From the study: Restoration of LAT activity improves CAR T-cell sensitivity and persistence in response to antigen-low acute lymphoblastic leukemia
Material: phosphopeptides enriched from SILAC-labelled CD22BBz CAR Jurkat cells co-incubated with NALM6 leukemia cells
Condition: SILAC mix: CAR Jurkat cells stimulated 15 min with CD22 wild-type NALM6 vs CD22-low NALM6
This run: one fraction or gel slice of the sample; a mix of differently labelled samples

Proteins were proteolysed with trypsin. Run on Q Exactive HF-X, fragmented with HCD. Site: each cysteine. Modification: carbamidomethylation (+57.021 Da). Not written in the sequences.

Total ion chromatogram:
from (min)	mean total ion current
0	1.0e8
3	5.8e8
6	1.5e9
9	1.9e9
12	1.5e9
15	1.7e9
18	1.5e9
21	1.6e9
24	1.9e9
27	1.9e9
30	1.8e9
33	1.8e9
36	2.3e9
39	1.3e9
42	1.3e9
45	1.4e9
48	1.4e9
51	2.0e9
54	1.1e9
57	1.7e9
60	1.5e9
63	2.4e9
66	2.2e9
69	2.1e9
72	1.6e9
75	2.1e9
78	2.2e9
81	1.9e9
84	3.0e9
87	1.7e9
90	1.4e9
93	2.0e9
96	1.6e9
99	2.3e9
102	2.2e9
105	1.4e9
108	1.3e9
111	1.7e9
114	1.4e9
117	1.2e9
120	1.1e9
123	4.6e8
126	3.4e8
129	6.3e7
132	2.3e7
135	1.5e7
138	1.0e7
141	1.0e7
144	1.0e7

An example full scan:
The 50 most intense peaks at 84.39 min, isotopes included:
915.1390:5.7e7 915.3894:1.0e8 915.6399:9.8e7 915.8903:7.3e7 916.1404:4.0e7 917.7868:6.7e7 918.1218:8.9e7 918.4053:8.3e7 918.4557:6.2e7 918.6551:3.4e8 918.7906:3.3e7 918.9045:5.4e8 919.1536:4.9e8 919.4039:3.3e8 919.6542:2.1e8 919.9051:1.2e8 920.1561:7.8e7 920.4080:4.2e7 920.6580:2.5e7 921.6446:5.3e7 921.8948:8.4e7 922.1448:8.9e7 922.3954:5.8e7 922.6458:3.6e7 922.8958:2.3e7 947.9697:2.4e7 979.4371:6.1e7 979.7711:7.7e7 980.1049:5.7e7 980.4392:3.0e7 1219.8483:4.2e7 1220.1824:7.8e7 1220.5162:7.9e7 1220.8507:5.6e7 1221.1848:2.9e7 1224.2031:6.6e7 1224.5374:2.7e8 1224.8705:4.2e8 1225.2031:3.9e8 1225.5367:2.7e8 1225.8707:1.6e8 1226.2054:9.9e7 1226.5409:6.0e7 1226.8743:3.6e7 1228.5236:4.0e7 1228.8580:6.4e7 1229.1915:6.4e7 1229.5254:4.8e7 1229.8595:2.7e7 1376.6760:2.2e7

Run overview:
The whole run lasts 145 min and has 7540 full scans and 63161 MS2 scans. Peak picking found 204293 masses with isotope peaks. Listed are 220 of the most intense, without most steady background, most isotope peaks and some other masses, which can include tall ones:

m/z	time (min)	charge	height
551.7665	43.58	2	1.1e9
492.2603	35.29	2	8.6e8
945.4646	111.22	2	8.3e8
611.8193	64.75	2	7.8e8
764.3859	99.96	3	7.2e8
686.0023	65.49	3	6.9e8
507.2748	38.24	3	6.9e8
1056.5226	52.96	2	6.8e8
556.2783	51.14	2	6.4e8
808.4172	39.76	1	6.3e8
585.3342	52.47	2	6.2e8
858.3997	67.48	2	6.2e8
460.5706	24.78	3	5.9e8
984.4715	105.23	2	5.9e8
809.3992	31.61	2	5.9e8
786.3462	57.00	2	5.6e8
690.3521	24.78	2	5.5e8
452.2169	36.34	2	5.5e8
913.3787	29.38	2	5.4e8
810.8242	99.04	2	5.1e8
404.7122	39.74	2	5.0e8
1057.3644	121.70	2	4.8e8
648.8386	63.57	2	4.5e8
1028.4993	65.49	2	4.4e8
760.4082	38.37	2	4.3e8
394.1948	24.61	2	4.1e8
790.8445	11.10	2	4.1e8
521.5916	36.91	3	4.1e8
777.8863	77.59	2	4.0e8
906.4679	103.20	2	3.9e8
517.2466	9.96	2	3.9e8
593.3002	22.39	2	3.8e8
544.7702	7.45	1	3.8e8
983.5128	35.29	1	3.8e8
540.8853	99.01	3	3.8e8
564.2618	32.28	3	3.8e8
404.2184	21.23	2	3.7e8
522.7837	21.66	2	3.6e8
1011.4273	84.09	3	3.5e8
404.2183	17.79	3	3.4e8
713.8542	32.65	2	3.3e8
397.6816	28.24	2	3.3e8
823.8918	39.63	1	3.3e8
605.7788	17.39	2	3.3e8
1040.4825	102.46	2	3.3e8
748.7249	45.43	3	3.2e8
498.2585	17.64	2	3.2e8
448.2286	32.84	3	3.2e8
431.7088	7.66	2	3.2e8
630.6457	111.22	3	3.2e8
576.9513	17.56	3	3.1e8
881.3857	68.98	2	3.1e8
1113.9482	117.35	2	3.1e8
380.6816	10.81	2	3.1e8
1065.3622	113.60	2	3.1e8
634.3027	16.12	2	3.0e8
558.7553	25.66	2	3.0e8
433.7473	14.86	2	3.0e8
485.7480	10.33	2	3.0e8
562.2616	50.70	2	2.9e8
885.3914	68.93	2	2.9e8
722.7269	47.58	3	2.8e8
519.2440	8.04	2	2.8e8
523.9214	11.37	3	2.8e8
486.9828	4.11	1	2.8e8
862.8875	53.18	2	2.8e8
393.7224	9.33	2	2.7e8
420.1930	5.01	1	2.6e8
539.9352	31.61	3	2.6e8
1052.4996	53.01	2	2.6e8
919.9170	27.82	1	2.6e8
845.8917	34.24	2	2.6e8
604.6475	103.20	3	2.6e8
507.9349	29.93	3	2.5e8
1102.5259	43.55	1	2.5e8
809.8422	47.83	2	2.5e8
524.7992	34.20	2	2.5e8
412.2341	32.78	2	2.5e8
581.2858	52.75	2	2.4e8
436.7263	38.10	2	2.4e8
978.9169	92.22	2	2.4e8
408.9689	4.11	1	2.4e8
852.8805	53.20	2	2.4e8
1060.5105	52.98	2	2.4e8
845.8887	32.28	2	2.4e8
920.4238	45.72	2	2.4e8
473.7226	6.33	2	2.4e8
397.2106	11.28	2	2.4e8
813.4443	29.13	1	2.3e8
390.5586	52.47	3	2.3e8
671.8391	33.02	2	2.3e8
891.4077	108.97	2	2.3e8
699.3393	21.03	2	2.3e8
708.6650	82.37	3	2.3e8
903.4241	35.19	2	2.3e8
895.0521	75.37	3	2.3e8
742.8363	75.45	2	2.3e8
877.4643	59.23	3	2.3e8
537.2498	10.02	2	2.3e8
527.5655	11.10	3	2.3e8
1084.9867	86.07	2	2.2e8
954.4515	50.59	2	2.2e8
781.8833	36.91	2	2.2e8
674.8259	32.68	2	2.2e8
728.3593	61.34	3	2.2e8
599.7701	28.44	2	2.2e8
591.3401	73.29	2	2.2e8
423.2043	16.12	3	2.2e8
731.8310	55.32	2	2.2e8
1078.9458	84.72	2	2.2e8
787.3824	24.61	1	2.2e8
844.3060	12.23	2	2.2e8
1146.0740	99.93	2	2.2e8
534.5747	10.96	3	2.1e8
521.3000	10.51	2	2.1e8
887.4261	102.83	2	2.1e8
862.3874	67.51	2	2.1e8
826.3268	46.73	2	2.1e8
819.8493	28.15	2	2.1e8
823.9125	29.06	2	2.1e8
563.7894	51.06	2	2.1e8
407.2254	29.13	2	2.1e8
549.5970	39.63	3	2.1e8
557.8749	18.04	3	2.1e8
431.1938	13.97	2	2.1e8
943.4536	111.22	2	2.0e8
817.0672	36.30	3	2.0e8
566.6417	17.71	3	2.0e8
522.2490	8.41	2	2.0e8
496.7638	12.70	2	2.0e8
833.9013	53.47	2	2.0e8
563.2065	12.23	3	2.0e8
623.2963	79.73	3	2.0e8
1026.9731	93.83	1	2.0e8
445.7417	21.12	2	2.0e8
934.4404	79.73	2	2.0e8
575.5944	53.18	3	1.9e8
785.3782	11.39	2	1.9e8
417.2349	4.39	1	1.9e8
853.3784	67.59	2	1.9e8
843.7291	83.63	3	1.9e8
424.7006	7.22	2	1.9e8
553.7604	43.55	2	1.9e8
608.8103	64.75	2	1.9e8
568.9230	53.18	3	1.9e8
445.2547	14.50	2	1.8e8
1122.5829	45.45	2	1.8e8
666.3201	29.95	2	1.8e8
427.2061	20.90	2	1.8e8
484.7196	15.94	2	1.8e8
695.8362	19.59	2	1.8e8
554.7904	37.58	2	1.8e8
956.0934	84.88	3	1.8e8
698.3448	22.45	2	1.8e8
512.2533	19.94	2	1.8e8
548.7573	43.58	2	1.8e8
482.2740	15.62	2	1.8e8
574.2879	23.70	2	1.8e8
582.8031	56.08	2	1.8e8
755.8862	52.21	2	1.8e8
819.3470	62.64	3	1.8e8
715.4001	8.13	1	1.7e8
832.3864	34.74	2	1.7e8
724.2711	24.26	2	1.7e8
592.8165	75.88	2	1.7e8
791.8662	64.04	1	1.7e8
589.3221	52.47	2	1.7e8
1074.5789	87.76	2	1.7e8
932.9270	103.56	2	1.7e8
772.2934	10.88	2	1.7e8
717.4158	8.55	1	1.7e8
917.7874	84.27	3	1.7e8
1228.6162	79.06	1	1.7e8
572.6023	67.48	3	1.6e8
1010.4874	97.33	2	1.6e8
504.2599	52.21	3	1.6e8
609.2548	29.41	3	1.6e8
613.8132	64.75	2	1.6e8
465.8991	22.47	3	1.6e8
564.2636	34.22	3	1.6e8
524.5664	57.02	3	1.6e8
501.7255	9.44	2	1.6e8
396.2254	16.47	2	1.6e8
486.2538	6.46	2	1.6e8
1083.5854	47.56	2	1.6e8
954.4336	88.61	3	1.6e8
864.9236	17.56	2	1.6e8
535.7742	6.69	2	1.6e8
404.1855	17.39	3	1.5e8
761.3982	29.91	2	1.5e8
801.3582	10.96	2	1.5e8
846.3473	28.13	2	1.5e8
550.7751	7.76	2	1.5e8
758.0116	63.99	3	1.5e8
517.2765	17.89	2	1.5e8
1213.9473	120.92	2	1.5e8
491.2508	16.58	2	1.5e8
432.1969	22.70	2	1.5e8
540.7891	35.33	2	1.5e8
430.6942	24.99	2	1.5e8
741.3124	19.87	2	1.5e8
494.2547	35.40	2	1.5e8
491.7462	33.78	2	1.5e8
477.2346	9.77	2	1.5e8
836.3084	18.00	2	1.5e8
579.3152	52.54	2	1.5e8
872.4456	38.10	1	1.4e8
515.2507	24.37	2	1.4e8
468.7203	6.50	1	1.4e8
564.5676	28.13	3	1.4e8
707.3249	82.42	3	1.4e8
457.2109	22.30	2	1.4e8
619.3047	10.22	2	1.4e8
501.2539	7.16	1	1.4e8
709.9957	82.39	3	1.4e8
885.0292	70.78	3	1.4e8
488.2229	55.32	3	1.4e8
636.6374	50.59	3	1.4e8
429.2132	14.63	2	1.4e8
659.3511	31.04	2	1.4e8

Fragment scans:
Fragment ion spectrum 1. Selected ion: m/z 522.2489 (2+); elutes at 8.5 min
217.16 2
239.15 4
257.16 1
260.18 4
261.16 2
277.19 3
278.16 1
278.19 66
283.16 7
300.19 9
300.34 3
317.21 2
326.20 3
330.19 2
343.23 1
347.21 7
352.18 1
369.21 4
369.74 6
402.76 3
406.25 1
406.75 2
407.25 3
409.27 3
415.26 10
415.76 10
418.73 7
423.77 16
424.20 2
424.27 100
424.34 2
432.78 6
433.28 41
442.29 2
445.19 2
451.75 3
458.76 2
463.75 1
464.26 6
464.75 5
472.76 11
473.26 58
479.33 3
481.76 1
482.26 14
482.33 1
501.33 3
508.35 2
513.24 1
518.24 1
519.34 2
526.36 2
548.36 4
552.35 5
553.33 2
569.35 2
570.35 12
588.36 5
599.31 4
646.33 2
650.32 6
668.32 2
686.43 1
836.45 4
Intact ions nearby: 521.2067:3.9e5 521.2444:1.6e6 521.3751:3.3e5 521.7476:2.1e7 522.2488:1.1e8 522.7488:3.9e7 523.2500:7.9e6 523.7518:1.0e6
Candidates:
  HR[Label:13C(6)]S[Phospho]K[Label:2H(4)]S[Phospho]PR[Label:13C(6)] | firm, 99%
From: Pre-mRNA-splicing factor 38A (PRPF38A, Q8NAV1)
Peak labels: y2 at 278.19; y3 at 445.19; b2 at 300.19; b4 at 599.31; y2-H2O at 260.18; y2-NH3 at 261.16; y3-H3PO4 at 347.21; y4-H3PO4 at 479.33; y5-H3PO4 at 646.33; b2-NH3 at 283.16; b3-H3PO4 at 369.21; b4-H3PO4 at 501.33; b5-H3PO4 at 668.32; p-H3PO4²⁺ at 473.26; p-H2O²⁺ at 513.24

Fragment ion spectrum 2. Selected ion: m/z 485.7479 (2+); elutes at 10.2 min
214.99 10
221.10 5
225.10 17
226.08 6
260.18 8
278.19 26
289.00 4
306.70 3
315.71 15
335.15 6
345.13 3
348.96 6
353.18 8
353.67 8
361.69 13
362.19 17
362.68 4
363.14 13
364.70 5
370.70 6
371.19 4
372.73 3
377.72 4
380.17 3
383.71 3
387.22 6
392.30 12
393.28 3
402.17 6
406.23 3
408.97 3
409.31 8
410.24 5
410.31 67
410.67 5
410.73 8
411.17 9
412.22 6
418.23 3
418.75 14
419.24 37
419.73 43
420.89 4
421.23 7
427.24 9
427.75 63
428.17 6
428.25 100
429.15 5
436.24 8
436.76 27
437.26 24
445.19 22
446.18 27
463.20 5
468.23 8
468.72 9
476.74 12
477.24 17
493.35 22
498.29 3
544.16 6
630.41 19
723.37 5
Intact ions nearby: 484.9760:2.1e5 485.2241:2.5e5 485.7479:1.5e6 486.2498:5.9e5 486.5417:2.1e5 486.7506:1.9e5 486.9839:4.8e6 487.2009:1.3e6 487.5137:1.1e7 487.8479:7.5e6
Candidates:
  QNHT[Phospho]PR[Label:13C(6)]K[Label:2H(4)] | firm, 99%
From: Non-POU domain-containing octamer-binding protein (NONO, Q15233)
Peak labels: y3 at 410.31; y5²⁺ at 364.70; b3 at 380.17; y3-H2O at 392.30; y3-NH3 at 393.28; y4-H3PO4 at 493.35; y5-H3PO4 at 630.41; y5-H3PO4²⁺ at 315.71; y6-H3PO4²⁺ at 372.73; b2-H2O at 225.10; b2-NH3 at 226.08; b3-NH3 at 363.14; b4-H3PO4 at 463.20; b4-NH3 at 544.16; b6-H3PO4²⁺ at 361.69; b6-NH3²⁺ at 402.17; p-H3PO4²⁺ at 436.76; p-H2O²⁺ at 476.74; p-NH3²⁺ at 477.24

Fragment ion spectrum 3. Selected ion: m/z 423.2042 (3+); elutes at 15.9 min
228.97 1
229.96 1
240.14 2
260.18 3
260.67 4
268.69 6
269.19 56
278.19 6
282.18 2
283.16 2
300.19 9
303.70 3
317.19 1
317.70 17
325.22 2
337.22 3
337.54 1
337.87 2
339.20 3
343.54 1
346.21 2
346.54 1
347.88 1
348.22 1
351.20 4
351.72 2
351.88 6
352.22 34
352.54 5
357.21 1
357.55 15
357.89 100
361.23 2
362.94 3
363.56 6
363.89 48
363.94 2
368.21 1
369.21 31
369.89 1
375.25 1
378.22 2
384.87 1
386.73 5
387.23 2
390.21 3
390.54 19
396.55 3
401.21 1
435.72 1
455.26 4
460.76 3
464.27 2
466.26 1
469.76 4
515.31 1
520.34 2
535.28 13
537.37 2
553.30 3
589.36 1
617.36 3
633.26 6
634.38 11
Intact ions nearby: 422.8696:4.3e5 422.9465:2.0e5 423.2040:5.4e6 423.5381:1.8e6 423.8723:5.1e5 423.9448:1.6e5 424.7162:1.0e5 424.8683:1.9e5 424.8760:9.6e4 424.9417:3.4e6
Candidates:
  R[Label:13C(6)]HS[Phospho]PS[Phospho]PR[Label:13C(6)]PR[Label:13C(6)] | firm, 99%
From: Serine/arginine repetitive matrix protein 1 (SRRM1, Q8IYB3)
Peak labels: y2 at 278.19; y4 at 537.37; y4²⁺ at 269.19; y6²⁺ at 401.21; b2 at 300.19; y2-H2O at 260.18; y4-NH3 at 520.34; y4-NH3²⁺ at 260.67; y5-H3PO4²⁺ at 303.70; y6-H3PO4²⁺ at 352.22; y7-H3PO4²⁺ at 435.72; b2-H2O at 282.18; b2-NH3 at 283.16; b3-H3PO4 at 369.21; b4-H3PO4 at 466.26; b5-H3PO4 at 633.26; p-H3PO4³⁺ at 390.54

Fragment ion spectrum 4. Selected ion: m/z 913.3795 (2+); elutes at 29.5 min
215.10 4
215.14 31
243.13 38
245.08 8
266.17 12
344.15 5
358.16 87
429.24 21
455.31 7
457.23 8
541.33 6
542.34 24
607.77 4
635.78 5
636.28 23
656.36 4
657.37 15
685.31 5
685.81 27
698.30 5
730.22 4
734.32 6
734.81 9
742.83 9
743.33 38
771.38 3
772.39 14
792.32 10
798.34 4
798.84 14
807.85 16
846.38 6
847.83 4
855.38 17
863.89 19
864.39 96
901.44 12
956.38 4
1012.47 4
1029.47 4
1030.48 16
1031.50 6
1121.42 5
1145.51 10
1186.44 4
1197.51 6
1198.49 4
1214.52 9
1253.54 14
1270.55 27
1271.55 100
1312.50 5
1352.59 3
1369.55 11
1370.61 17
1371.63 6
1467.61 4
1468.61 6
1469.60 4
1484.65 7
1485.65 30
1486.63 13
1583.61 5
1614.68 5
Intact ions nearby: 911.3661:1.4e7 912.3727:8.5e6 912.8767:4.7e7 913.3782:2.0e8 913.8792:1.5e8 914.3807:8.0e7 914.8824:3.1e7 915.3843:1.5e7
Candidates:
  IEDVGS[Phospho]DEEDDSGK[Label:2H(4)]DK[Label:2H(4)] | firm, 99%
From: Heat shock protein HSP 90-beta (HSP90AB1, P08238) (or a close relative)
Peak labels: y2 at 266.17; y4 at 455.31; y5 at 542.34; y6 at 657.37; y7 at 772.39; y8 at 901.44; y9 at 1030.48; y10 at 1145.51; y11 at 1312.50; y14 at 1583.61; y14²⁺ at 792.32; b2 at 243.13; b3 at 358.16; b4 at 457.23; y9-H2O at 1012.47; y11-H3PO4 at 1214.52; y11-H3PO4²⁺ at 607.77; y12-H3PO4 at 1271.55; y12-H3PO4²⁺ at 636.28; y13-H3PO4 at 1370.61; y13-H3PO4²⁺ at 685.81; y14-H3PO4 at 1485.65; y14-H3PO4²⁺ at 743.33; y15-H3PO4 at 1614.68; y15-H3PO4²⁺ at 807.85; y15-H2O²⁺ at 847.83; b7-H3PO4 at 698.30; b9-H3PO4 at 956.38; b11-H3PO4 at 1186.44; a2 at 215.14; a4 at 429.24; p-H3PO4²⁺ at 864.39; internal-DV at 215.10; internal-ED at 245.08; internal-EDV at 344.15

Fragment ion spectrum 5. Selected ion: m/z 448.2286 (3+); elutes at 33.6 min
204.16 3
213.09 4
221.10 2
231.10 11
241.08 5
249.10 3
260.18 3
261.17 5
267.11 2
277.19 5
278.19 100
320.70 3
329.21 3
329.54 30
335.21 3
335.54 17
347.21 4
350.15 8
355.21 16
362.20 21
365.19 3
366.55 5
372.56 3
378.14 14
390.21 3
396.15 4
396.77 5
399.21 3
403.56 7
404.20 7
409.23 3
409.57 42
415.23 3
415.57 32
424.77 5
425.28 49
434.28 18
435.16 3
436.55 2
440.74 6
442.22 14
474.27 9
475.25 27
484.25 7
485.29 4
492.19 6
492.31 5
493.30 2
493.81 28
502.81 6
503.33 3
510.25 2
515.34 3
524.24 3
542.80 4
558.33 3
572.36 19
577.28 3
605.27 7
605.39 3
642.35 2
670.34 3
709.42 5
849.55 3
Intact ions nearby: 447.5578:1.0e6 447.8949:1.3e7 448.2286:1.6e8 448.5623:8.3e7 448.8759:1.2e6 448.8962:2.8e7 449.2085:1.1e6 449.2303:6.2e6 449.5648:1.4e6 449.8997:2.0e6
Candidates:
  EEHGGLIR[Label:13C(6)]S[Phospho]PR[Label:13C(6)] | firm, 99%
From: Splicing factor U2AF 65 kDa subunit (U2AF2, P26368)
Peak labels: y2 at 278.19; y8²⁺ at 474.27; y9²⁺ at 542.80; y9³⁺ at 362.20; b3 at 396.15; y2-H2O at 260.18; y2-NH3 at 261.17; y3-H3PO4 at 347.21; y7-H3PO4²⁺ at 396.77; y8-H3PO4 at 849.55; y8-H3PO4²⁺ at 425.28; y9-H3PO4²⁺ at 493.81; y10-H3PO4²⁺ at 558.33; b2-H2O at 241.08; b3-H2O at 378.14; b4-H2O at 435.16; b5-H2O at 492.19; b6-H2O at 605.27; b8-H2O²⁺ at 440.74; b9-H3PO4²⁺ at 484.25; b9-H2O²⁺ at 524.24; a2 at 231.10; p-H3PO4³⁺ at 415.57; p-H2O³⁺ at 442.22; internal-EH-H2O at 249.10; internal-EH at 267.11; internal-HGGL at 365.19

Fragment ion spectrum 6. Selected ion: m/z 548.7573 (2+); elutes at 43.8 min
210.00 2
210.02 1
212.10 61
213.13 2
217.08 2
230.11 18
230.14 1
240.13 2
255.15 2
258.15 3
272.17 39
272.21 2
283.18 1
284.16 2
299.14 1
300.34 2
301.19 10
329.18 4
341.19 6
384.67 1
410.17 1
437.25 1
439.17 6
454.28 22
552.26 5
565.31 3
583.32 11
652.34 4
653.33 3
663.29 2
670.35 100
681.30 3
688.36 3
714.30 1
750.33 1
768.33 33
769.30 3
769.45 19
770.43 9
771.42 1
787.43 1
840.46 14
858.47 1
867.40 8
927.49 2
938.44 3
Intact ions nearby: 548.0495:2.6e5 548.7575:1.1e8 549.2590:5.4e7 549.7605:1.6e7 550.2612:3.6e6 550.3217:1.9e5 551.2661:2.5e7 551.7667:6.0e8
Candidates:
  ASAVSELS[Phospho]PR | firm, 99%
From: Thyroid hormone receptor-associated protein 3 (THRAP3, Q9Y2W1)
Peak labels: y2 at 272.17; y3 at 439.17; y4 at 552.26; y5 at 681.30; y6 at 768.33; y6²⁺ at 384.67; y7 at 867.40; y8 at 938.44; b3 at 230.11; b4 at 329.18; y2-NH3 at 255.15; y3-H3PO4 at 341.19; y4-H3PO4 at 454.28; y5-H3PO4 at 583.32; y5-H2O at 663.29; y6-H3PO4 at 670.35; y6-H2O at 750.33; y8-H3PO4 at 840.46; y9-H3PO4 at 927.49; b3-H2O at 212.10; a4 at 301.19; internal-SE at 217.08; internal-SAV-H2O at 240.13; internal-SAV at 258.15

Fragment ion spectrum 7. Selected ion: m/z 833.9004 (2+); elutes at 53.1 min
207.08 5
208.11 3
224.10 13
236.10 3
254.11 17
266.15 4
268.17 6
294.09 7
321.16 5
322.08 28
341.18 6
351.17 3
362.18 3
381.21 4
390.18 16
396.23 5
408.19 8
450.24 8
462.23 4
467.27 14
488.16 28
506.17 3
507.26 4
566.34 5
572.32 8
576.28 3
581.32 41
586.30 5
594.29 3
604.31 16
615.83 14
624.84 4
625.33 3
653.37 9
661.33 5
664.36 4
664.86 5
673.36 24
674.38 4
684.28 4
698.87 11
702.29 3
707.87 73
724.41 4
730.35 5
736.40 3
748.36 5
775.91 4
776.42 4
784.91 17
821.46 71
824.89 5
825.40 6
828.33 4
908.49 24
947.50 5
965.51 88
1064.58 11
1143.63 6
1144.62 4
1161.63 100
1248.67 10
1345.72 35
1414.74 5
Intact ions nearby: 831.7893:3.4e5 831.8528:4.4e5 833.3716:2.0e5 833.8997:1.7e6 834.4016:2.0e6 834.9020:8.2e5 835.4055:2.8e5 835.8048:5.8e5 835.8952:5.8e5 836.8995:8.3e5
Candidates:
  GPS[Phospho]PSPVGSPASVAQSR[Label:13C(6)] | firm, 99%
From: AT-rich interactive domain-containing protein 1A (ARID1A, O14497)
Peak labels: y2 at 268.17; y3 at 396.23; y4 at 467.27; y5 at 566.34; y6 at 653.37; y7 at 724.41; y8 at 821.46; y9 at 908.49; y10 at 965.51; y11 at 1064.58; y12 at 1161.63; y12²⁺ at 581.32; y13 at 1248.67; y13²⁺ at 624.84; y14 at 1345.72; y14²⁺ at 673.36; b3 at 322.08; b5 at 506.17; b7 at 702.29; y4-NH3 at 450.24; y10-H2O at 947.50; y12-H2O at 1143.63; y12-NH3 at 1144.62; y12-H2O²⁺ at 572.32; y13-H2O²⁺ at 615.83; y14-H2O²⁺ at 664.36; y15-H3PO4 at 1414.74; y15-H3PO4²⁺ at 707.87; b3-H3PO4 at 224.10; b4-H3PO4 at 321.16; b5-H3PO4 at 408.19; b5-H2O at 488.16; b7-H3PO4 at 604.31; b7-H2O at 684.28; b8-H3PO4 at 661.33; b9-H3PO4 at 748.36; b9-H2O at 828.33; a3 at 294.09; p-H3PO4²⁺ at 784.91; p-H2O²⁺ at 824.89; internal-SPVG at 341.18; internal-PSPV at 381.21; y14-H2O²⁺ iso1 at 664.86; p-H2O²⁺ iso1 at 825.40

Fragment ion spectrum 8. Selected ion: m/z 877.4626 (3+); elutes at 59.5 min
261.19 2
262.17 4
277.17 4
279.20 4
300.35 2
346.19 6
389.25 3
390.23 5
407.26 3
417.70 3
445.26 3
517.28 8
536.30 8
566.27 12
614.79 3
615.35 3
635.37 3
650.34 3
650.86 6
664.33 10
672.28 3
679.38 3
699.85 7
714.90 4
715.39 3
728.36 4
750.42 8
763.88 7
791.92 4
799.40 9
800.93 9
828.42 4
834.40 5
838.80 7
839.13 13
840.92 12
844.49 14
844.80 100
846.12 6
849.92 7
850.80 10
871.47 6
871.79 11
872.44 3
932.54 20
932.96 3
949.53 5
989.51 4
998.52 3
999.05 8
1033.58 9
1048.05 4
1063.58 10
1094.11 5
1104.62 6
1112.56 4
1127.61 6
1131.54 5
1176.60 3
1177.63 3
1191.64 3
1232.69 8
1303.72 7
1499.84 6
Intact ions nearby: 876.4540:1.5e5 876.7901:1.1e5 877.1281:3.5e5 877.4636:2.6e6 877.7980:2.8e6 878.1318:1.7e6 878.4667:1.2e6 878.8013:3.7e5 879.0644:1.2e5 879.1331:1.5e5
Candidates:
  R[Label:13C(6)]NS[Phospho]VER[Label:13C(6)]PAEPVAGAATPSLVEQQK[Label:2H(4)] | firm, 99%
From: Death-inducer obliterator 1 (DIDO1, Q9BTC0)
Peak labels: y2 at 279.20; y3 at 407.26; y4 at 536.30; y5 at 635.37; y8 at 932.54; y9 at 1033.58; y10 at 1104.62; y12 at 1232.69; y13 at 1303.72; y15 at 1499.84; y15²⁺ at 750.42; y21²⁺ at 1094.11; b2 at 277.17; b5 at 672.28; b6 at 834.40; b6²⁺ at 417.70; b9 at 1131.54; b9²⁺ at 566.27; b10²⁺ at 614.79; b11²⁺ at 664.33; b12²⁺ at 699.85; b13²⁺ at 728.36; b14²⁺ at 763.88; b15²⁺ at 799.40; b16²⁺ at 849.92; b19²⁺ at 998.52; b20²⁺ at 1048.05; b21²⁺ at 1112.56; b22²⁺ at 1176.60; y2-H2O at 261.19; y2-NH3 at 262.17; y3-H2O at 389.25; y3-NH3 at 390.23; b3-H3PO4 at 346.19; b4-H3PO4 at 445.26; b9-H3PO4²⁺ at 517.28; b12-H3PO4²⁺ at 650.86; b13-H3PO4²⁺ at 679.38; b14-H3PO4²⁺ at 714.90; b16-H3PO4²⁺ at 800.93; b16-H2O²⁺ at 840.92; b18-H2O²⁺ at 932.96; b19-H3PO4²⁺ at 949.53; b19-H2O²⁺ at 989.51; b20-H3PO4²⁺ at 999.05; b21-H3PO4²⁺ at 1063.58; b22-H3PO4²⁺ at 1127.61; b23-H3PO4²⁺ at 1191.64; p-H3PO4³⁺ at 844.80; p-H2O³⁺ at 871.47; p-NH3³⁺ at 871.79

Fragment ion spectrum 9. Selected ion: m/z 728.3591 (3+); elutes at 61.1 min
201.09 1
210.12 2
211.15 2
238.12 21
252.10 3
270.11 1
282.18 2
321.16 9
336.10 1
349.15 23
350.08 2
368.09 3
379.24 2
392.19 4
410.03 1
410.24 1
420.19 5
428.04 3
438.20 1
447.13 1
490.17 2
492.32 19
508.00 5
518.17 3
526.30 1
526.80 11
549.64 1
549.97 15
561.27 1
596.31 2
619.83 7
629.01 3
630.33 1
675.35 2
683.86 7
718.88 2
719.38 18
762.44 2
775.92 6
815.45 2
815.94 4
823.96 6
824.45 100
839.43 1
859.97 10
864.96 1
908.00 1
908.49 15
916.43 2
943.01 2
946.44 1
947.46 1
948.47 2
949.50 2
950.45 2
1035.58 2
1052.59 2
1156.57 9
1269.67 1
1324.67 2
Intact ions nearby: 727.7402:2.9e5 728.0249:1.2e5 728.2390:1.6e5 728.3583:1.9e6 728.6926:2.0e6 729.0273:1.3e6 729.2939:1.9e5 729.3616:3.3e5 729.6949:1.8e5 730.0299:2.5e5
Candidates:
  EAS[Phospho]PAPLAQGEPGR[Label:13C(6)]EDLPTR[Label:13C(6)] | firm, 99%
From: PHD and RING finger domain-containing protein 1 (PHRF1, Q9P1Y6)
Peak labels: y3 at 379.24; y4 at 492.32; y9 at 1052.59; y9²⁺ at 526.80; y11²⁺ at 619.83; y12²⁺ at 683.86; y13²⁺ at 719.38; y14²⁺ at 775.92; y15²⁺ at 824.45; y16²⁺ at 859.97; y17²⁺ at 908.49; b2 at 201.09; b3 at 368.09; y15-H2O²⁺ at 815.45; y15-NH3²⁺ at 815.94; y18-H3PO4²⁺ at 943.01; b3-H3PO4 at 270.11; b3-H2O at 350.08; b4-H2O at 447.13; b5-H3PO4 at 438.20; b5-H2O at 518.17; b14-H3PO4²⁺ at 675.35; internal-PL at 211.15; internal-APL at 282.18; internal-AS[Phospho]P at 336.10; internal-PLAQ at 410.24; internal-PGR[Label:13C(6)]ED at 561.27; internal-PLAQGE at 596.31

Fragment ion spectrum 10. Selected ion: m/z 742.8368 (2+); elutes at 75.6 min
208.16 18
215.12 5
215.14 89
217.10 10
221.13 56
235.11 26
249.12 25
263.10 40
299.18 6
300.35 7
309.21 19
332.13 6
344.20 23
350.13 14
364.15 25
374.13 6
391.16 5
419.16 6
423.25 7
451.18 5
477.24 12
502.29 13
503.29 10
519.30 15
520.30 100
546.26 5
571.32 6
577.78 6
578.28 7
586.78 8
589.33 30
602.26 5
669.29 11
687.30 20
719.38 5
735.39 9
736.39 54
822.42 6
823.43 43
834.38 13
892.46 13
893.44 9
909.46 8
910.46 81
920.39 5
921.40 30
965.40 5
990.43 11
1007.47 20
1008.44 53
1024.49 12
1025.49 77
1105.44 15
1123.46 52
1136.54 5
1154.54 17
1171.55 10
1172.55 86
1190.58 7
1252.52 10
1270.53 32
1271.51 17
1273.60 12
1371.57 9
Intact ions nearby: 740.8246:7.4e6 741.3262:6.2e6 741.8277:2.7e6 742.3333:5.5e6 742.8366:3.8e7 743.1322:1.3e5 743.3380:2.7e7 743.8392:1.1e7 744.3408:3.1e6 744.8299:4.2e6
Candidates:
  LTFDSSFS[Phospho]PNTGK[Label:2H(4)] | firm, 99%
From: Non-selective voltage-gated ion channel VDAC1 (VDAC1, P21796)
Peak labels: y2 at 208.16; y3 at 309.21; y4 at 423.25; y5 at 520.30; y6 at 687.30; y7 at 834.38; y8 at 921.40; y9 at 1008.44; y10 at 1123.46; y11 at 1270.53; y12 at 1371.57; b2 at 215.14; b4 at 477.24; y5-H2O at 502.29; y6-H3PO4 at 589.33; y6-H2O at 669.29; y7-H3PO4 at 736.39; y8-H3PO4 at 823.43; y9-H3PO4 at 910.46; y9-H2O at 990.43; y10-H3PO4 at 1025.49; y10-H2O at 1105.44; y11-H3PO4 at 1172.55; y11-H2O at 1252.52; y11-H3PO4²⁺ at 586.78; y12-H3PO4 at 1273.60; b3-H2O at 344.20; b5-H2O at 546.26; internal-SF-H2O at 217.10; internal-TF-CO at 221.13; internal-SF at 235.11; internal-TF at 249.12; internal-FD at 263.10; internal-FDS-H2O at 332.13; internal-FDS at 350.13; internal-TFD at 364.15; internal-TFDS at 451.18

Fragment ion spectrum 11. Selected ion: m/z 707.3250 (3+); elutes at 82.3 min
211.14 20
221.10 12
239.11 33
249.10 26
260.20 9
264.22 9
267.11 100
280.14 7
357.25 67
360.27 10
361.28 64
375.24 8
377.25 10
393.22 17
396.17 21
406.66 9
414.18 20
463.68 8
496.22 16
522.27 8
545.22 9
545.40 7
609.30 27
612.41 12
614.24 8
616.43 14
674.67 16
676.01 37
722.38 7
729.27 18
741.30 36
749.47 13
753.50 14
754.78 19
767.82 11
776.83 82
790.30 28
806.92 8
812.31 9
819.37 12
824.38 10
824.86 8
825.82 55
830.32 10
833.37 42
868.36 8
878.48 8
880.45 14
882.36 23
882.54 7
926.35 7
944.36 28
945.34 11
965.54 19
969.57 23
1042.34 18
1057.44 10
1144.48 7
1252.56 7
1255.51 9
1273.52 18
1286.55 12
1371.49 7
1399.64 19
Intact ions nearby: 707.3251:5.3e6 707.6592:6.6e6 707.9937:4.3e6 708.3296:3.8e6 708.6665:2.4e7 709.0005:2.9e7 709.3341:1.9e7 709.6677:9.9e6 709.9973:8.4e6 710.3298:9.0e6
Candidates:
  HEFMS[Phospho]DTNLSEHAAIPLK | fair, 80%
  HEFMSDT[Phospho]NLSEHAAIPLK | speculative, 20%
The site of the modification is ambiguous.
From: Dedicator of cytokinesis protein 2 (DOCK2, Q92608)
Peak labels under the best match: y2 at 260.20; y3 at 357.25; y6 at 612.41; y7 at 749.47; y7²⁺ at 375.24; y9 at 965.54; b2 at 267.11; b3 at 414.18; b4 at 545.22; b8 at 1042.34; b11 at 1371.49; b12²⁺ at 754.78; b13²⁺ at 790.30; b14²⁺ at 825.82; b15²⁺ at 882.36; b2-H2O at 249.10; b3-H2O at 396.17; b5-H3PO4 at 614.24; b6-H3PO4 at 729.27; b7-H3PO4 at 830.32; b8-H3PO4 at 944.36; b9-H3PO4 at 1057.44; b10-H3PO4 at 1144.48; b11-H3PO4 at 1273.52; b13-H3PO4²⁺ at 741.30; b14-H3PO4²⁺ at 776.83; b15-H3PO4²⁺ at 833.37; a2 at 239.11; p-H3PO4³⁺ at 674.67; internal-IP at 211.14; internal-HAA at 280.14; internal-HAAI at 393.22

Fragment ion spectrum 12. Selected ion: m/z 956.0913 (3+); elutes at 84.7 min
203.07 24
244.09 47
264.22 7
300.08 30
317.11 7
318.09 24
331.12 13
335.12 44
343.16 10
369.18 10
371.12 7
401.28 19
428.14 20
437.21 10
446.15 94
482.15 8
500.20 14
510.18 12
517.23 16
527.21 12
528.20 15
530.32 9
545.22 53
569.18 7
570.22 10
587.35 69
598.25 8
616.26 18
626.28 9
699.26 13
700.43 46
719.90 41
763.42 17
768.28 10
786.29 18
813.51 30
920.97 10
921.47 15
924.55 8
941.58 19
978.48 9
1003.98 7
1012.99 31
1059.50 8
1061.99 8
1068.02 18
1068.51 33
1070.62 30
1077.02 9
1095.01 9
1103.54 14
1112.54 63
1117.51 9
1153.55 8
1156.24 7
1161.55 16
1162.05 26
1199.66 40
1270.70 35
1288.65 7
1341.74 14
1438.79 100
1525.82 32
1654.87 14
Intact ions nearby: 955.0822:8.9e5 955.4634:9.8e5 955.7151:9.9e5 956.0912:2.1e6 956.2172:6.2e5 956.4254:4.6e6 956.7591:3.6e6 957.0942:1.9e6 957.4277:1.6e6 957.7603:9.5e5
Candidates:
  DSDQVAQS[Phospho]DGEESPAAEEQLLGEHIK[Label:2H(4)] | firm, 99%
From: Protein transport protein Sec31A (SEC31A, O94979)
Peak labels: y2 at 264.22; y3 at 401.28; y4 at 530.32; y5 at 587.35; y6 at 700.43; y7 at 813.51; y8 at 941.58; y9 at 1070.62; y10 at 1199.66; y11 at 1270.70; y12 at 1341.74; y13 at 1438.79; y13²⁺ at 719.90; y14 at 1525.82; y14²⁺ at 763.42; y15 at 1654.87; y17²⁺ at 920.97; y18²⁺ at 978.48; y19²⁺ at 1061.99; b2 at 203.07; b3 at 318.09; b4 at 446.15; b5 at 545.22; b6 at 616.26; y8-NH3 at 924.55; y19-H3PO4²⁺ at 1012.99; y20-H3PO4²⁺ at 1077.02; y21-H3PO4²⁺ at 1112.54; b3-H2O at 300.08; b4-H2O at 428.14; b5-H2O at 527.21; b5-NH3 at 528.20; b6-H2O at 598.25; internal-DQ at 244.09; internal-SDQ at 331.12; internal-DQV at 343.16; internal-PAAE at 369.18; internal-LGEH at 437.21; internal-PAAEEQ at 626.28; y17²⁺ iso1 at 921.47

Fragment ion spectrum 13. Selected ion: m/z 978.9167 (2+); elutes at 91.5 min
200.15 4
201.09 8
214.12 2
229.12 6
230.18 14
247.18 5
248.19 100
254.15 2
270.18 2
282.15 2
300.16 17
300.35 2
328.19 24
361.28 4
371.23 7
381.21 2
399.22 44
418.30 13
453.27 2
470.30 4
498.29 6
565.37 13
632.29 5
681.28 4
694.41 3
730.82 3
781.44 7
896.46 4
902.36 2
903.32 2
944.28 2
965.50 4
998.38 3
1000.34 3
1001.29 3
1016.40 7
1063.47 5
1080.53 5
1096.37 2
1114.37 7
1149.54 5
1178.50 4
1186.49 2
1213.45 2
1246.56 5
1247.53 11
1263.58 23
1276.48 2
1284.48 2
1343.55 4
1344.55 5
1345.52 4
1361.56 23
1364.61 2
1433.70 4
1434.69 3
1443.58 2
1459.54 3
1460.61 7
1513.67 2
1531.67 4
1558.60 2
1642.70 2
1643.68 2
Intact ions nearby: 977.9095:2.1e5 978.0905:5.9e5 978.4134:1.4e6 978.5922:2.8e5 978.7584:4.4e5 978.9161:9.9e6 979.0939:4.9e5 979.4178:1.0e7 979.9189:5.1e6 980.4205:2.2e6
Candidates:
  VVEAVNS[Phospho]DS[Phospho]DSEFGIPK[Label:2H(4)] | firm, 98%
From: DNA topoisomerase 2-beta (TOP2B, Q02880)
Peak labels: y2 at 248.19; y3 at 361.28; y4 at 418.30; y5 at 565.37; y6 at 694.41; y7 at 781.44; y8 at 896.46; y9 at 1063.47; y10 at 1178.50; y12 at 1459.54; y13 at 1558.60; b3 at 328.19; b4 at 399.22; b5 at 498.29; y2-H2O at 230.18; y9-H3PO4 at 965.50; y11-H3PO4 at 1247.53; y12-H3PO4 at 1361.56; y12-H3PO4²⁺ at 681.28; y13-H3PO4²⁺ at 730.82; y14-H3PO4 at 1531.67; b4-H2O at 381.21; a4 at 371.23; a5 at 470.30; internal-EA at 201.09; internal-VN at 214.12; internal-VE at 229.12; internal-VEA-H2O at 282.15; internal-VEA at 300.16

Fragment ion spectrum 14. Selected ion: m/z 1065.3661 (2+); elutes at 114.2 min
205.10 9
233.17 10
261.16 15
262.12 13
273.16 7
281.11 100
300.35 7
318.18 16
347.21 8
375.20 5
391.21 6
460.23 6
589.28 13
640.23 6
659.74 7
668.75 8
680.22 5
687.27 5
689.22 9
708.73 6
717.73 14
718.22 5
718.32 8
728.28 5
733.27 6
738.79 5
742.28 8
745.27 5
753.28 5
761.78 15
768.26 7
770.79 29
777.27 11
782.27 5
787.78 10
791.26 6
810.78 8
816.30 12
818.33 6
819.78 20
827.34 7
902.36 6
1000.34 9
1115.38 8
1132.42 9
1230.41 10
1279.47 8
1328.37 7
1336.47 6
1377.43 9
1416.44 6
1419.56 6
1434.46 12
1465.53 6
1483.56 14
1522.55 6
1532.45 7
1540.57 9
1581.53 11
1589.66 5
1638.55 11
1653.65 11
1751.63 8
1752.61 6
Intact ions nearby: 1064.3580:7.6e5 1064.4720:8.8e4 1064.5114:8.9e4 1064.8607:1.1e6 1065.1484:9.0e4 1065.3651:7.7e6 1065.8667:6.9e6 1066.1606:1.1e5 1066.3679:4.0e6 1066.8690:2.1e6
Candidates:
  K[Label:2H(4)]EES[Phospho]EES[Phospho]DDDM[Oxidation]GFGLFD | firm, 99%
From: Large ribosomal subunit protein P2 (RPLP2, P05387) (or a close relative)
Peak labels: y2 at 281.11; b3 at 391.21; b5 at 687.27; b6 at 816.30; b10 at 1328.37; b12 at 1532.45; b4-H3PO4 at 460.23; b5-H3PO4 at 589.28; b6-H3PO4 at 718.32; b8-H3PO4 at 1000.34; b9-H3PO4 at 1115.38; b10-H3PO4 at 1230.41; b11-H3PO4 at 1377.43; b11-H3PO4²⁺ at 689.22; b12-H3PO4 at 1434.46; b12-H3PO4²⁺ at 717.73; b13-H3PO4 at 1581.53; b13-H3PO4²⁺ at 791.26; b14-H3PO4 at 1638.55; b14-H3PO4²⁺ at 819.78; b15-H3PO4 at 1751.63; internal-GF at 205.10; internal-LF-CO at 233.17; internal-LF at 261.16; internal-GFG at 262.12; internal-FGL at 318.18; internal-GFGL at 375.20

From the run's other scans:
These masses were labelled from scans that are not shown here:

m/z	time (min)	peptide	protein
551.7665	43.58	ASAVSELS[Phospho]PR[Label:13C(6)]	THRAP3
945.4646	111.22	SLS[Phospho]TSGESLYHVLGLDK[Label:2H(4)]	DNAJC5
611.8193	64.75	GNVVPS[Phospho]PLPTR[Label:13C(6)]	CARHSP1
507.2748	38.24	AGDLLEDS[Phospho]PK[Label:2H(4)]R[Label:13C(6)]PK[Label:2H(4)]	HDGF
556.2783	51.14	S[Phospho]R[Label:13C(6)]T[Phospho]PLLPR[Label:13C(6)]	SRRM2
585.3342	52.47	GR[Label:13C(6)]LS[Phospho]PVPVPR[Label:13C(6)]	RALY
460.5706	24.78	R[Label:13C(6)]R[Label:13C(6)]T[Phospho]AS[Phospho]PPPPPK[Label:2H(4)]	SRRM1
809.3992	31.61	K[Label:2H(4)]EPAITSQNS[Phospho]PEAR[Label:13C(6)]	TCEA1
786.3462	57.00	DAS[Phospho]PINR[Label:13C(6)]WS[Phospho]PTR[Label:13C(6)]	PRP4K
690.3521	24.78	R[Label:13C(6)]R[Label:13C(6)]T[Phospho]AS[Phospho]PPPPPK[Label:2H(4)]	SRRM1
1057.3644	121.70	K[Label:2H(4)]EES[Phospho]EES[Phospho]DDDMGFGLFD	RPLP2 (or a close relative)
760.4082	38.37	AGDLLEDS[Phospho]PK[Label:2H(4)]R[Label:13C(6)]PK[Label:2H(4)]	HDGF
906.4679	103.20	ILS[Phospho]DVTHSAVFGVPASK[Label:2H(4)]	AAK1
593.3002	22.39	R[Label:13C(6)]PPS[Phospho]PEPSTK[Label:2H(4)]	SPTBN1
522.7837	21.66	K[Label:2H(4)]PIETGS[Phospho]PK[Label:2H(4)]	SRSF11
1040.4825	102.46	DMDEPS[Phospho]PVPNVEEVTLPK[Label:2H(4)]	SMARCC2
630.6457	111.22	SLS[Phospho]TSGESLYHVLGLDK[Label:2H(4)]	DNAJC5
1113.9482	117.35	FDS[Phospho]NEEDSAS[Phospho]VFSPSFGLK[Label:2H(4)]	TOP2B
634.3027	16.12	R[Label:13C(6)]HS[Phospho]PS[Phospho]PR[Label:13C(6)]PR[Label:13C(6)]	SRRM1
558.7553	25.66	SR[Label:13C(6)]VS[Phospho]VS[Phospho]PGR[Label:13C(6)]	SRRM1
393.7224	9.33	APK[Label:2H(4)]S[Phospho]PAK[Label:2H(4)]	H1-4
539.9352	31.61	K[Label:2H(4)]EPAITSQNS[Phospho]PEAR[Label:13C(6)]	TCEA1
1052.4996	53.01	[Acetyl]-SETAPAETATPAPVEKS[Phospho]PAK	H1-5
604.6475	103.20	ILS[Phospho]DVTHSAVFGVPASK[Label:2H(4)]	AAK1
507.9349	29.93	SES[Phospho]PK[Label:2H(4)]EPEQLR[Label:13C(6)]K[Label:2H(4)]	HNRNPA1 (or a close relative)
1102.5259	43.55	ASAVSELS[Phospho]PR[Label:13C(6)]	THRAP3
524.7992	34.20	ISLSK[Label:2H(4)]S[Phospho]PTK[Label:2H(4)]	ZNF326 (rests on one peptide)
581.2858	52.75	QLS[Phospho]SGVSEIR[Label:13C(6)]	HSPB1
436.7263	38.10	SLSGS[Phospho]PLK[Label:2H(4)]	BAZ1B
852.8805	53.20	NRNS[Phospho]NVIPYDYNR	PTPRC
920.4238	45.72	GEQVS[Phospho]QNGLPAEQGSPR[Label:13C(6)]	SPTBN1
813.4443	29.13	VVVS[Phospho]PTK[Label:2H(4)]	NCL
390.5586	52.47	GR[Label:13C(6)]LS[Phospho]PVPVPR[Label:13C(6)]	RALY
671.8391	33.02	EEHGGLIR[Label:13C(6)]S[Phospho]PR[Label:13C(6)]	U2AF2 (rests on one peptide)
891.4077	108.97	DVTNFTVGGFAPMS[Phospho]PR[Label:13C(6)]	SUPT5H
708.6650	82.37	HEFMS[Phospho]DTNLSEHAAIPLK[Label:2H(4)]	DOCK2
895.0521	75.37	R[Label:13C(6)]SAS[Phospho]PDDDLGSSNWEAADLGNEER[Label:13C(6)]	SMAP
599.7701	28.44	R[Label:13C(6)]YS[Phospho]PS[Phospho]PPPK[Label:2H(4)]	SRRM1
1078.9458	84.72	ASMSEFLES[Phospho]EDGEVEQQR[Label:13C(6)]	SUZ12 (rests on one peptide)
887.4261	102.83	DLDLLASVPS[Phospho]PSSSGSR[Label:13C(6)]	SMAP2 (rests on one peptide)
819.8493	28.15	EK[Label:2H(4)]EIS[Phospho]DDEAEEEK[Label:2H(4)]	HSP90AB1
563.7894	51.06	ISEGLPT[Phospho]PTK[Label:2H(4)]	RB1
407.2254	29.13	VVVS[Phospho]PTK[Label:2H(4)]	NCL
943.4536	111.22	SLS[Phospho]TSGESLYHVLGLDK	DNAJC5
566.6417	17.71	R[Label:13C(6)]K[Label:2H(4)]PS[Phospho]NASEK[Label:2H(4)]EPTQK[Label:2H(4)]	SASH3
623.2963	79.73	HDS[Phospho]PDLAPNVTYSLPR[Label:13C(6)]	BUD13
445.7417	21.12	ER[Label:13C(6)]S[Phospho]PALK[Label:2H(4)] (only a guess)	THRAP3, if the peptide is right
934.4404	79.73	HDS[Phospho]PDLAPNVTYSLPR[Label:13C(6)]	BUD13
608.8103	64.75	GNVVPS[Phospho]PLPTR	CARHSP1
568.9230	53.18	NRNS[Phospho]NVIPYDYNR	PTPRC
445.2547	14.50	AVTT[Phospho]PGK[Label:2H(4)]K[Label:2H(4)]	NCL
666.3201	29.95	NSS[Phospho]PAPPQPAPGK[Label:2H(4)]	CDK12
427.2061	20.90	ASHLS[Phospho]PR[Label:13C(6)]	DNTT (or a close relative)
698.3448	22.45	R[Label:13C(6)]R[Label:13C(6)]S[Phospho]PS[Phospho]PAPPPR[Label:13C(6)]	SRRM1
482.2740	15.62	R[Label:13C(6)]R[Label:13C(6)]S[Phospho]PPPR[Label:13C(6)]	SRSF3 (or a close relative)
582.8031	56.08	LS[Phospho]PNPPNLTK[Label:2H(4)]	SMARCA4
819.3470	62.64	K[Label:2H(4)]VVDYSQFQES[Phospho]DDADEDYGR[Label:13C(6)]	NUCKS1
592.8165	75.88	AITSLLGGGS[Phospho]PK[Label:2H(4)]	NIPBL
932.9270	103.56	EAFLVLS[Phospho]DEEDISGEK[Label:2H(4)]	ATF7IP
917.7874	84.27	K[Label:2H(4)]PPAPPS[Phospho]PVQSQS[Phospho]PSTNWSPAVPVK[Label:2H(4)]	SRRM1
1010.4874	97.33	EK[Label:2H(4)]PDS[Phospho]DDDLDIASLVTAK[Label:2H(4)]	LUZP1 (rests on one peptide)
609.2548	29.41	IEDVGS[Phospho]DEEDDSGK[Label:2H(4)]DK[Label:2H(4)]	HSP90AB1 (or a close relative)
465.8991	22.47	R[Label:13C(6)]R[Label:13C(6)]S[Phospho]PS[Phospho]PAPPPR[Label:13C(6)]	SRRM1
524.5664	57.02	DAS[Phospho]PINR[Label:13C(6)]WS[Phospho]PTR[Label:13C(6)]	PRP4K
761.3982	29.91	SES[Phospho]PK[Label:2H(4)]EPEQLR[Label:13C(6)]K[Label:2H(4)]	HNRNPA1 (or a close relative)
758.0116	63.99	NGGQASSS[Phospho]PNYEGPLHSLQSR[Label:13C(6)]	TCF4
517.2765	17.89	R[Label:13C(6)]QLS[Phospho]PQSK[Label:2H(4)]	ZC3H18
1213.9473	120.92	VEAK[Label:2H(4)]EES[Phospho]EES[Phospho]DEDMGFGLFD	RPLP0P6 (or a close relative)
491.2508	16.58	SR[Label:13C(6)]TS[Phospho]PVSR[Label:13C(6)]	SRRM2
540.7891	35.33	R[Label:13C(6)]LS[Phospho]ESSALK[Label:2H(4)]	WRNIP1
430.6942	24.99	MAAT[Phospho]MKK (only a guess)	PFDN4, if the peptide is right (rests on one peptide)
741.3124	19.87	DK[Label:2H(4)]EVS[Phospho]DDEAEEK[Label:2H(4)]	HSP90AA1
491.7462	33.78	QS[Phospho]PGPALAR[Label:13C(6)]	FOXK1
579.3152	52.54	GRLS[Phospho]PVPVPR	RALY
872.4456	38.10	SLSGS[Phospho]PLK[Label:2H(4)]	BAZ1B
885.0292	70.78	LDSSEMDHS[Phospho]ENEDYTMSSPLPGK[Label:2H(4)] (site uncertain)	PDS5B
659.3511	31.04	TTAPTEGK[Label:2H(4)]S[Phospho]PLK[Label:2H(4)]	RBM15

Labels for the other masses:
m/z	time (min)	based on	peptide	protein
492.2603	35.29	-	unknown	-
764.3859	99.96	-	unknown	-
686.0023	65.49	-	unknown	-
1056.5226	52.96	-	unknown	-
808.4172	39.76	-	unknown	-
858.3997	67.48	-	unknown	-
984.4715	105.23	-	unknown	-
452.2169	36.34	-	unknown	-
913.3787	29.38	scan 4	IEDVGS[Phospho]DEEDDSGK[Label:2H(4)]DK[Label:2H(4)]	HSP90AB1 (or a close relative)
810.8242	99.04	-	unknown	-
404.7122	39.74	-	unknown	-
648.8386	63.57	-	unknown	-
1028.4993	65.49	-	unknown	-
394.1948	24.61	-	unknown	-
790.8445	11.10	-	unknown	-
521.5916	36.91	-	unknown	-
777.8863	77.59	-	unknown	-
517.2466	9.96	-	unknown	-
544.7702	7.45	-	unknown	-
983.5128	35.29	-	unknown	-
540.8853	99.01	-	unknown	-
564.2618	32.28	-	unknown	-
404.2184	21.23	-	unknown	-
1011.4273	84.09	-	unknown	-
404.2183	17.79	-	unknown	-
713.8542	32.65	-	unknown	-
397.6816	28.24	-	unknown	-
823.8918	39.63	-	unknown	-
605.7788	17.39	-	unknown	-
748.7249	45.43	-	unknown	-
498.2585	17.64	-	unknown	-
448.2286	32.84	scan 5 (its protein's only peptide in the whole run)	EEHGGLIR[Label:13C(6)]S[Phospho]PR[Label:13C(6)]	U2AF2 (rests on one peptide)
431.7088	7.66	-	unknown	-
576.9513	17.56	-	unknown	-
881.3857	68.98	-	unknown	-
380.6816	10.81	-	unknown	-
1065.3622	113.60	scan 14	K[Label:2H(4)]EES[Phospho]EES[Phospho]DDDM[Oxidation]GFGLFD	RPLP2 (or a close relative)
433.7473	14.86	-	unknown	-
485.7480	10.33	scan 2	QNHT[Phospho]PR[Label:13C(6)]K[Label:2H(4)]	NONO
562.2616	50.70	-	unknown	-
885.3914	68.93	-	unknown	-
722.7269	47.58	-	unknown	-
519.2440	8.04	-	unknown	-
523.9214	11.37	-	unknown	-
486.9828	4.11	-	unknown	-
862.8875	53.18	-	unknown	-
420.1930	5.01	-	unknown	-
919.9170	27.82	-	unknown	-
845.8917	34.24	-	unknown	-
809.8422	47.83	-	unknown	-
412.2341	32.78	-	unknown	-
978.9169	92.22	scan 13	VVEAVNS[Phospho]DS[Phospho]DSEFGIPK[Label:2H(4)]	TOP2B
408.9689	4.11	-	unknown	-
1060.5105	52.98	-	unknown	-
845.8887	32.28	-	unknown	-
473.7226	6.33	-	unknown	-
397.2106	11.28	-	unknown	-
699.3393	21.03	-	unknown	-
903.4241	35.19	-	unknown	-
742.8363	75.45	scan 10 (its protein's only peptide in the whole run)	LTFDSSFS[Phospho]PNTGK[Label:2H(4)]	VDAC1 (rests on one peptide)
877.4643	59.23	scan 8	R[Label:13C(6)]NS[Phospho]VER[Label:13C(6)]PAEPVAGAATPSLVEQQK[Label:2H(4)]	DIDO1
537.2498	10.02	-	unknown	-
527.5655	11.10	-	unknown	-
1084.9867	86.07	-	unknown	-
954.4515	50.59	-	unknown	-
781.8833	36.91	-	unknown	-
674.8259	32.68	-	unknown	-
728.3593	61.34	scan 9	EAS[Phospho]PAPLAQGEPGR[Label:13C(6)]EDLPTR[Label:13C(6)]	PHRF1
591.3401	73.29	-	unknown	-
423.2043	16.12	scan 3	R[Label:13C(6)]HS[Phospho]PS[Phospho]PR[Label:13C(6)]PR[Label:13C(6)]	SRRM1
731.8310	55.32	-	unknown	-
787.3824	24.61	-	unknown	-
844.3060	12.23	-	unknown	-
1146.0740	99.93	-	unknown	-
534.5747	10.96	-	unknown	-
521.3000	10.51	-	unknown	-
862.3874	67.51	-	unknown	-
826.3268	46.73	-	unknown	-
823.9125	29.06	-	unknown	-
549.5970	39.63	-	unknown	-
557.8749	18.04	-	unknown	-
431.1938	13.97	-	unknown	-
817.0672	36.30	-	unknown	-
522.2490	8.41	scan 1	HR[Label:13C(6)]S[Phospho]K[Label:2H(4)]S[Phospho]PR[Label:13C(6)]	PRPF38A
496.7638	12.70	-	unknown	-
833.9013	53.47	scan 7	GPS[Phospho]PSPVGSPASVAQSR[Label:13C(6)]	ARID1A
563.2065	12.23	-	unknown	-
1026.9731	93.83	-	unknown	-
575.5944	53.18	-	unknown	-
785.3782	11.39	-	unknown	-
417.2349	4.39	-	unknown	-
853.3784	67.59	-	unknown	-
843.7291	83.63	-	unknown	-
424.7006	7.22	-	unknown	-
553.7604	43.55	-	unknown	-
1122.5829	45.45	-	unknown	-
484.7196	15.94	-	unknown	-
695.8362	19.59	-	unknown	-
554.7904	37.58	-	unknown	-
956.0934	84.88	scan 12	DSDQVAQS[Phospho]DGEESPAAEEQLLGEHIK[Label:2H(4)]	SEC31A
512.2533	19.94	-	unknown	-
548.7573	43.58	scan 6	ASAVSELS[Phospho]PR	THRAP3
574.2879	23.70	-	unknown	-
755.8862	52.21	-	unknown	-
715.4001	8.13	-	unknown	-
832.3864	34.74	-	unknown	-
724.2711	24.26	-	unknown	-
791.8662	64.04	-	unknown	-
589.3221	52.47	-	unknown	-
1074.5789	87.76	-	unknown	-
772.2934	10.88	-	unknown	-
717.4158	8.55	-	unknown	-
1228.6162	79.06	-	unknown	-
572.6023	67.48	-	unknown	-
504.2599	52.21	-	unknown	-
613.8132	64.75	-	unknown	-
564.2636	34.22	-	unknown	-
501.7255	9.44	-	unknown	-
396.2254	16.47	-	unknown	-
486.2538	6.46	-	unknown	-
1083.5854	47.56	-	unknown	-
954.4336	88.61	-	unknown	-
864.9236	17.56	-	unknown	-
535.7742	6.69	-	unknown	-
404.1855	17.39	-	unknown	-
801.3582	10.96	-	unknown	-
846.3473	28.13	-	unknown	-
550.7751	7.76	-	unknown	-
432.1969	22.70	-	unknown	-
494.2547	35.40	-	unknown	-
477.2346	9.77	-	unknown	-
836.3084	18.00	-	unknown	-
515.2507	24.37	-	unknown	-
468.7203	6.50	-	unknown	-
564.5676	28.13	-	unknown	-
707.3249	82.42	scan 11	HEFMS[Phospho]DTNLSEHAAIPLK (site uncertain)	DOCK2
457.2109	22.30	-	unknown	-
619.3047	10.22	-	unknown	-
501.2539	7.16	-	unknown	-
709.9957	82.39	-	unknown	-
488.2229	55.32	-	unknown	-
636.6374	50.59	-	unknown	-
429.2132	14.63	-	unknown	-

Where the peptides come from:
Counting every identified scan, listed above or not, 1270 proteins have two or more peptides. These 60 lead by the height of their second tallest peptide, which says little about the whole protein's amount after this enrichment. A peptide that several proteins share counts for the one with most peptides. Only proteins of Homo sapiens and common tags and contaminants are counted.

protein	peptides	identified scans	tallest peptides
Serine/threonine-protein kinase PRP4 homolog (PRP4K, Q13523)	19	47	5.6e8 3.4e8 6.8e7
Serine/arginine repetitive matrix protein 1 (SRRM1, Q8IYB3)	51	183	5.9e8 3.0e8 3.0e8
DNA topoisomerase 2-beta (TOP2B, Q02880)	20	58	3.1e8 2.4e8 1.3e8
Spectrin beta chain, non-erythrocytic 1 (SPTBN1, Q01082)	11	25	3.8e8 2.4e8 8.8e6
Heat shock protein HSP 90-beta (HSP90AB1, P08238)	16	51	5.4e8 2.1e8 8.8e7
Thyroid hormone receptor-associated protein 3 (THRAP3, Q9Y2W1)	18	56	1.1e9 2.0e8 6.5e7
Nucleolin (NCL, P19338)	16	29	2.1e8 1.8e8 3.3e7
Nuclear ubiquitous casein and cyclin-dependent kinase substrate 1 (NUCKS1, Q9H1E3)	11	73	1.8e8 1.7e8 5.4e7
Serine/arginine repetitive matrix protein 2 (SRRM2, Q9UQ35)	89	200	6.4e8 1.5e8 1.2e8
Zinc finger CCCH domain-containing protein 18 (ZC3H18, Q86VM9)	10	21	1.5e8 1.4e8 2.1e7
RNA-binding protein 15 (RBM15, Q96T37)	10	29	1.4e8 1.2e8 1.8e7
Histone H1.5 (H1-5, P16401)	8	35	2.6e8 1.1e8 1.1e8
Heat shock protein HSP 90-alpha (HSP90AA1, P07900)	9	30	1.5e8 1.1e8 5.5e7
RNA-binding motif protein, X chromosome (RBMX, P38159)	13	52	1.4e8 9.7e7 7.2e6
Calcium-regulated heat-stable protein 1 (CARHSP1, Q9Y2V2)	7	25	7.8e8 8.2e7 1.2e7
Lamin-B1 (LMNB1, P20700)	8	18	9.4e7 8.1e7 9.3e6
AT-rich interactive domain-containing protein 1A (ARID1A, O14497)	5	26	2.0e8 6.2e7 3.1e7
Cyclin-dependent kinase 12 (CDK12, Q9NYV4)	12	31	1.8e8 5.9e7 1.5e7
Tyrosine-protein kinase BAZ1B (BAZ1B, Q9UIG0)	6	10	2.4e8 5.9e7 4.8e6
Serine/arginine-rich splicing factor 6 (SRSF6, Q13247)	5	25	6.2e7 5.2e7 2.1e6
Histone H1.3 (H1-3, P16402)	7	20	8.2e7 5.0e7 4.1e7
Histone H1.4 (H1-4, P10412)	11	25	2.7e8 4.9e7 4.7e7
Apoptotic chromatin condensation inducer in the nucleus (ACIN1, Q9UKV3)	11	45	5.6e7 4.7e7 2.3e7
Zinc finger CCCH domain-containing protein 13 (ZC3H13, Q5T200)	16	36	7.7e7 4.6e7 1.7e7
Histone deacetylase 1 (HDAC1, Q13547)	6	30	4.9e7 4.6e7 1.6e7
Nuclear receptor corepressor 1 (NCOR1, O75376)	15	46	6.7e7 4.3e7 3.6e7
Nucleophosmin (NPM1, P06748)	9	38	4.3e7 4.2e7 2.2e7
Forkhead box protein K1 (FOXK1, P85037)	4	8	1.5e8 4.2e7 5.1e5
Microtubule-associated protein 1B (MAP1B, P46821)	15	28	4.9e7 4.1e7 3.9e7
PHD and RING finger domain-containing protein 1 (PHRF1, Q9P1Y6)	6	19	2.2e8 4.0e7 4.2e6
Transformer-2 protein homolog beta (TRA2B, P62995)	5	9	1.1e8 4.0e7 4.4e6
Elongation factor 1-delta (EEF1D, P29692)	9	58	2.7e8 3.7e7 3.0e6
Retinoblastoma-associated protein (RB1, P06400)	13	48	2.1e8 3.7e7 1.5e7
Zinc finger C3HC-type protein 1 (ZC3HC1, Q86WB0)	6	17	1.1e8 3.7e7 9.1e6
U3 small nucleolar ribonucleoprotein protein MPP10 (MPHOSPH10, O00566)	5	13	4.1e7 3.7e7 2.0e6
CapZ-interacting protein (RCSD1, Q6JBY9)	13	38	3.7e7 3.6e7 1.6e7
Unconventional myosin-XVIIIa (MYO18A, Q92614)	6	13	6.6e7 3.6e7 2.4e6
Abl interactor 1 (ABI1, Q8IZP0)	3	6	5.3e7 3.6e7 7.8e5
Bcl-2-associated transcription factor 1 (BCLAF1, Q9NYF8)	18	49	7.9e7 3.5e7 1.4e7
Cofilin-1 (CFL1, P23528)	3	10	4.6e7 3.5e7 2.5e6
Nucleolar protein 56 (NOP56, O00567)	5	20	5.0e7 3.4e7 4.9e6
Heterogeneous nuclear ribonucleoprotein A1 (HNRNPA1, P09651) (or a close relative)	7	18	2.5e8 3.4e7 1.9e7
SWI/SNF complex subunit SMARCC2 (SMARCC2, Q8TAQ2)	5	22	3.3e8 3.3e7 8.6e6
Lupus La protein (SSB, P05455)	4	10	1.0e8 3.3e7 1.0e7
Transcription intermediary factor 1-beta (TRIM28, Q13263)	9	31	1.2e8 3.2e7 9.9e6
WASH complex subunit 2A (WASHC2A, Q641Q2)	9	35	9.6e7 3.1e7 2.0e7
Stathmin (STMN1, P16949)	8	35	3.3e7 3.1e7 2.1e7
Large ribosomal subunit protein P2 (RPLP2, P05387)	4	30	4.8e8 3.1e7 1.8e7
RNA-binding protein 10 (RBM10, P98175)	4	8	5.1e7 3.1e7 4.7e6
TBC1 domain family member 4 (TBC1D4, O60343)	2	4	4.9e7 3.1e7
RalBP1-associated Eps domain-containing protein 1 (REPS1, Q96D71)	5	18	3.6e7 3.0e7 3.5e6
Histone-lysine N-methyltransferase 2D (KMT2D, O14686)	5	14	6.5e7 2.9e7 8.9e6
Elongation factor 2 (EEF2, P13639)	7	10	6.5e7 2.9e7 6.8e6
Proliferation marker protein Ki-67 (MKI67, P46013)	25	57	1.0e8 2.8e7 8.3e6
Phosphatidylinositol 4-kinase alpha (PI4KA, P42356)	4	9	3.5e7 2.8e7 6.3e6
Receptor-type tyrosine-protein phosphatase C (PTPRC, P08575)	4	9	2.4e8 2.8e7 4.8e6
Heterogeneous nuclear ribonucleoproteins C1/C2 (HNRNPC, P07910)	9	29	5.3e7 2.7e7 2.2e7
SAM and SH3 domain-containing protein 3 (SASH3, O75995)	9	22	2.0e8 2.7e7 2.3e7
Activating transcription factor 7-interacting protein 1 (ATF7IP, Q6VMQ6)	4	18	1.7e8 2.7e7 4.6e6
Sister chromatid cohesion protein PDS5 homolog B (PDS5B, Q9NTI5)	6	23	1.4e8 2.6e7 1.9e6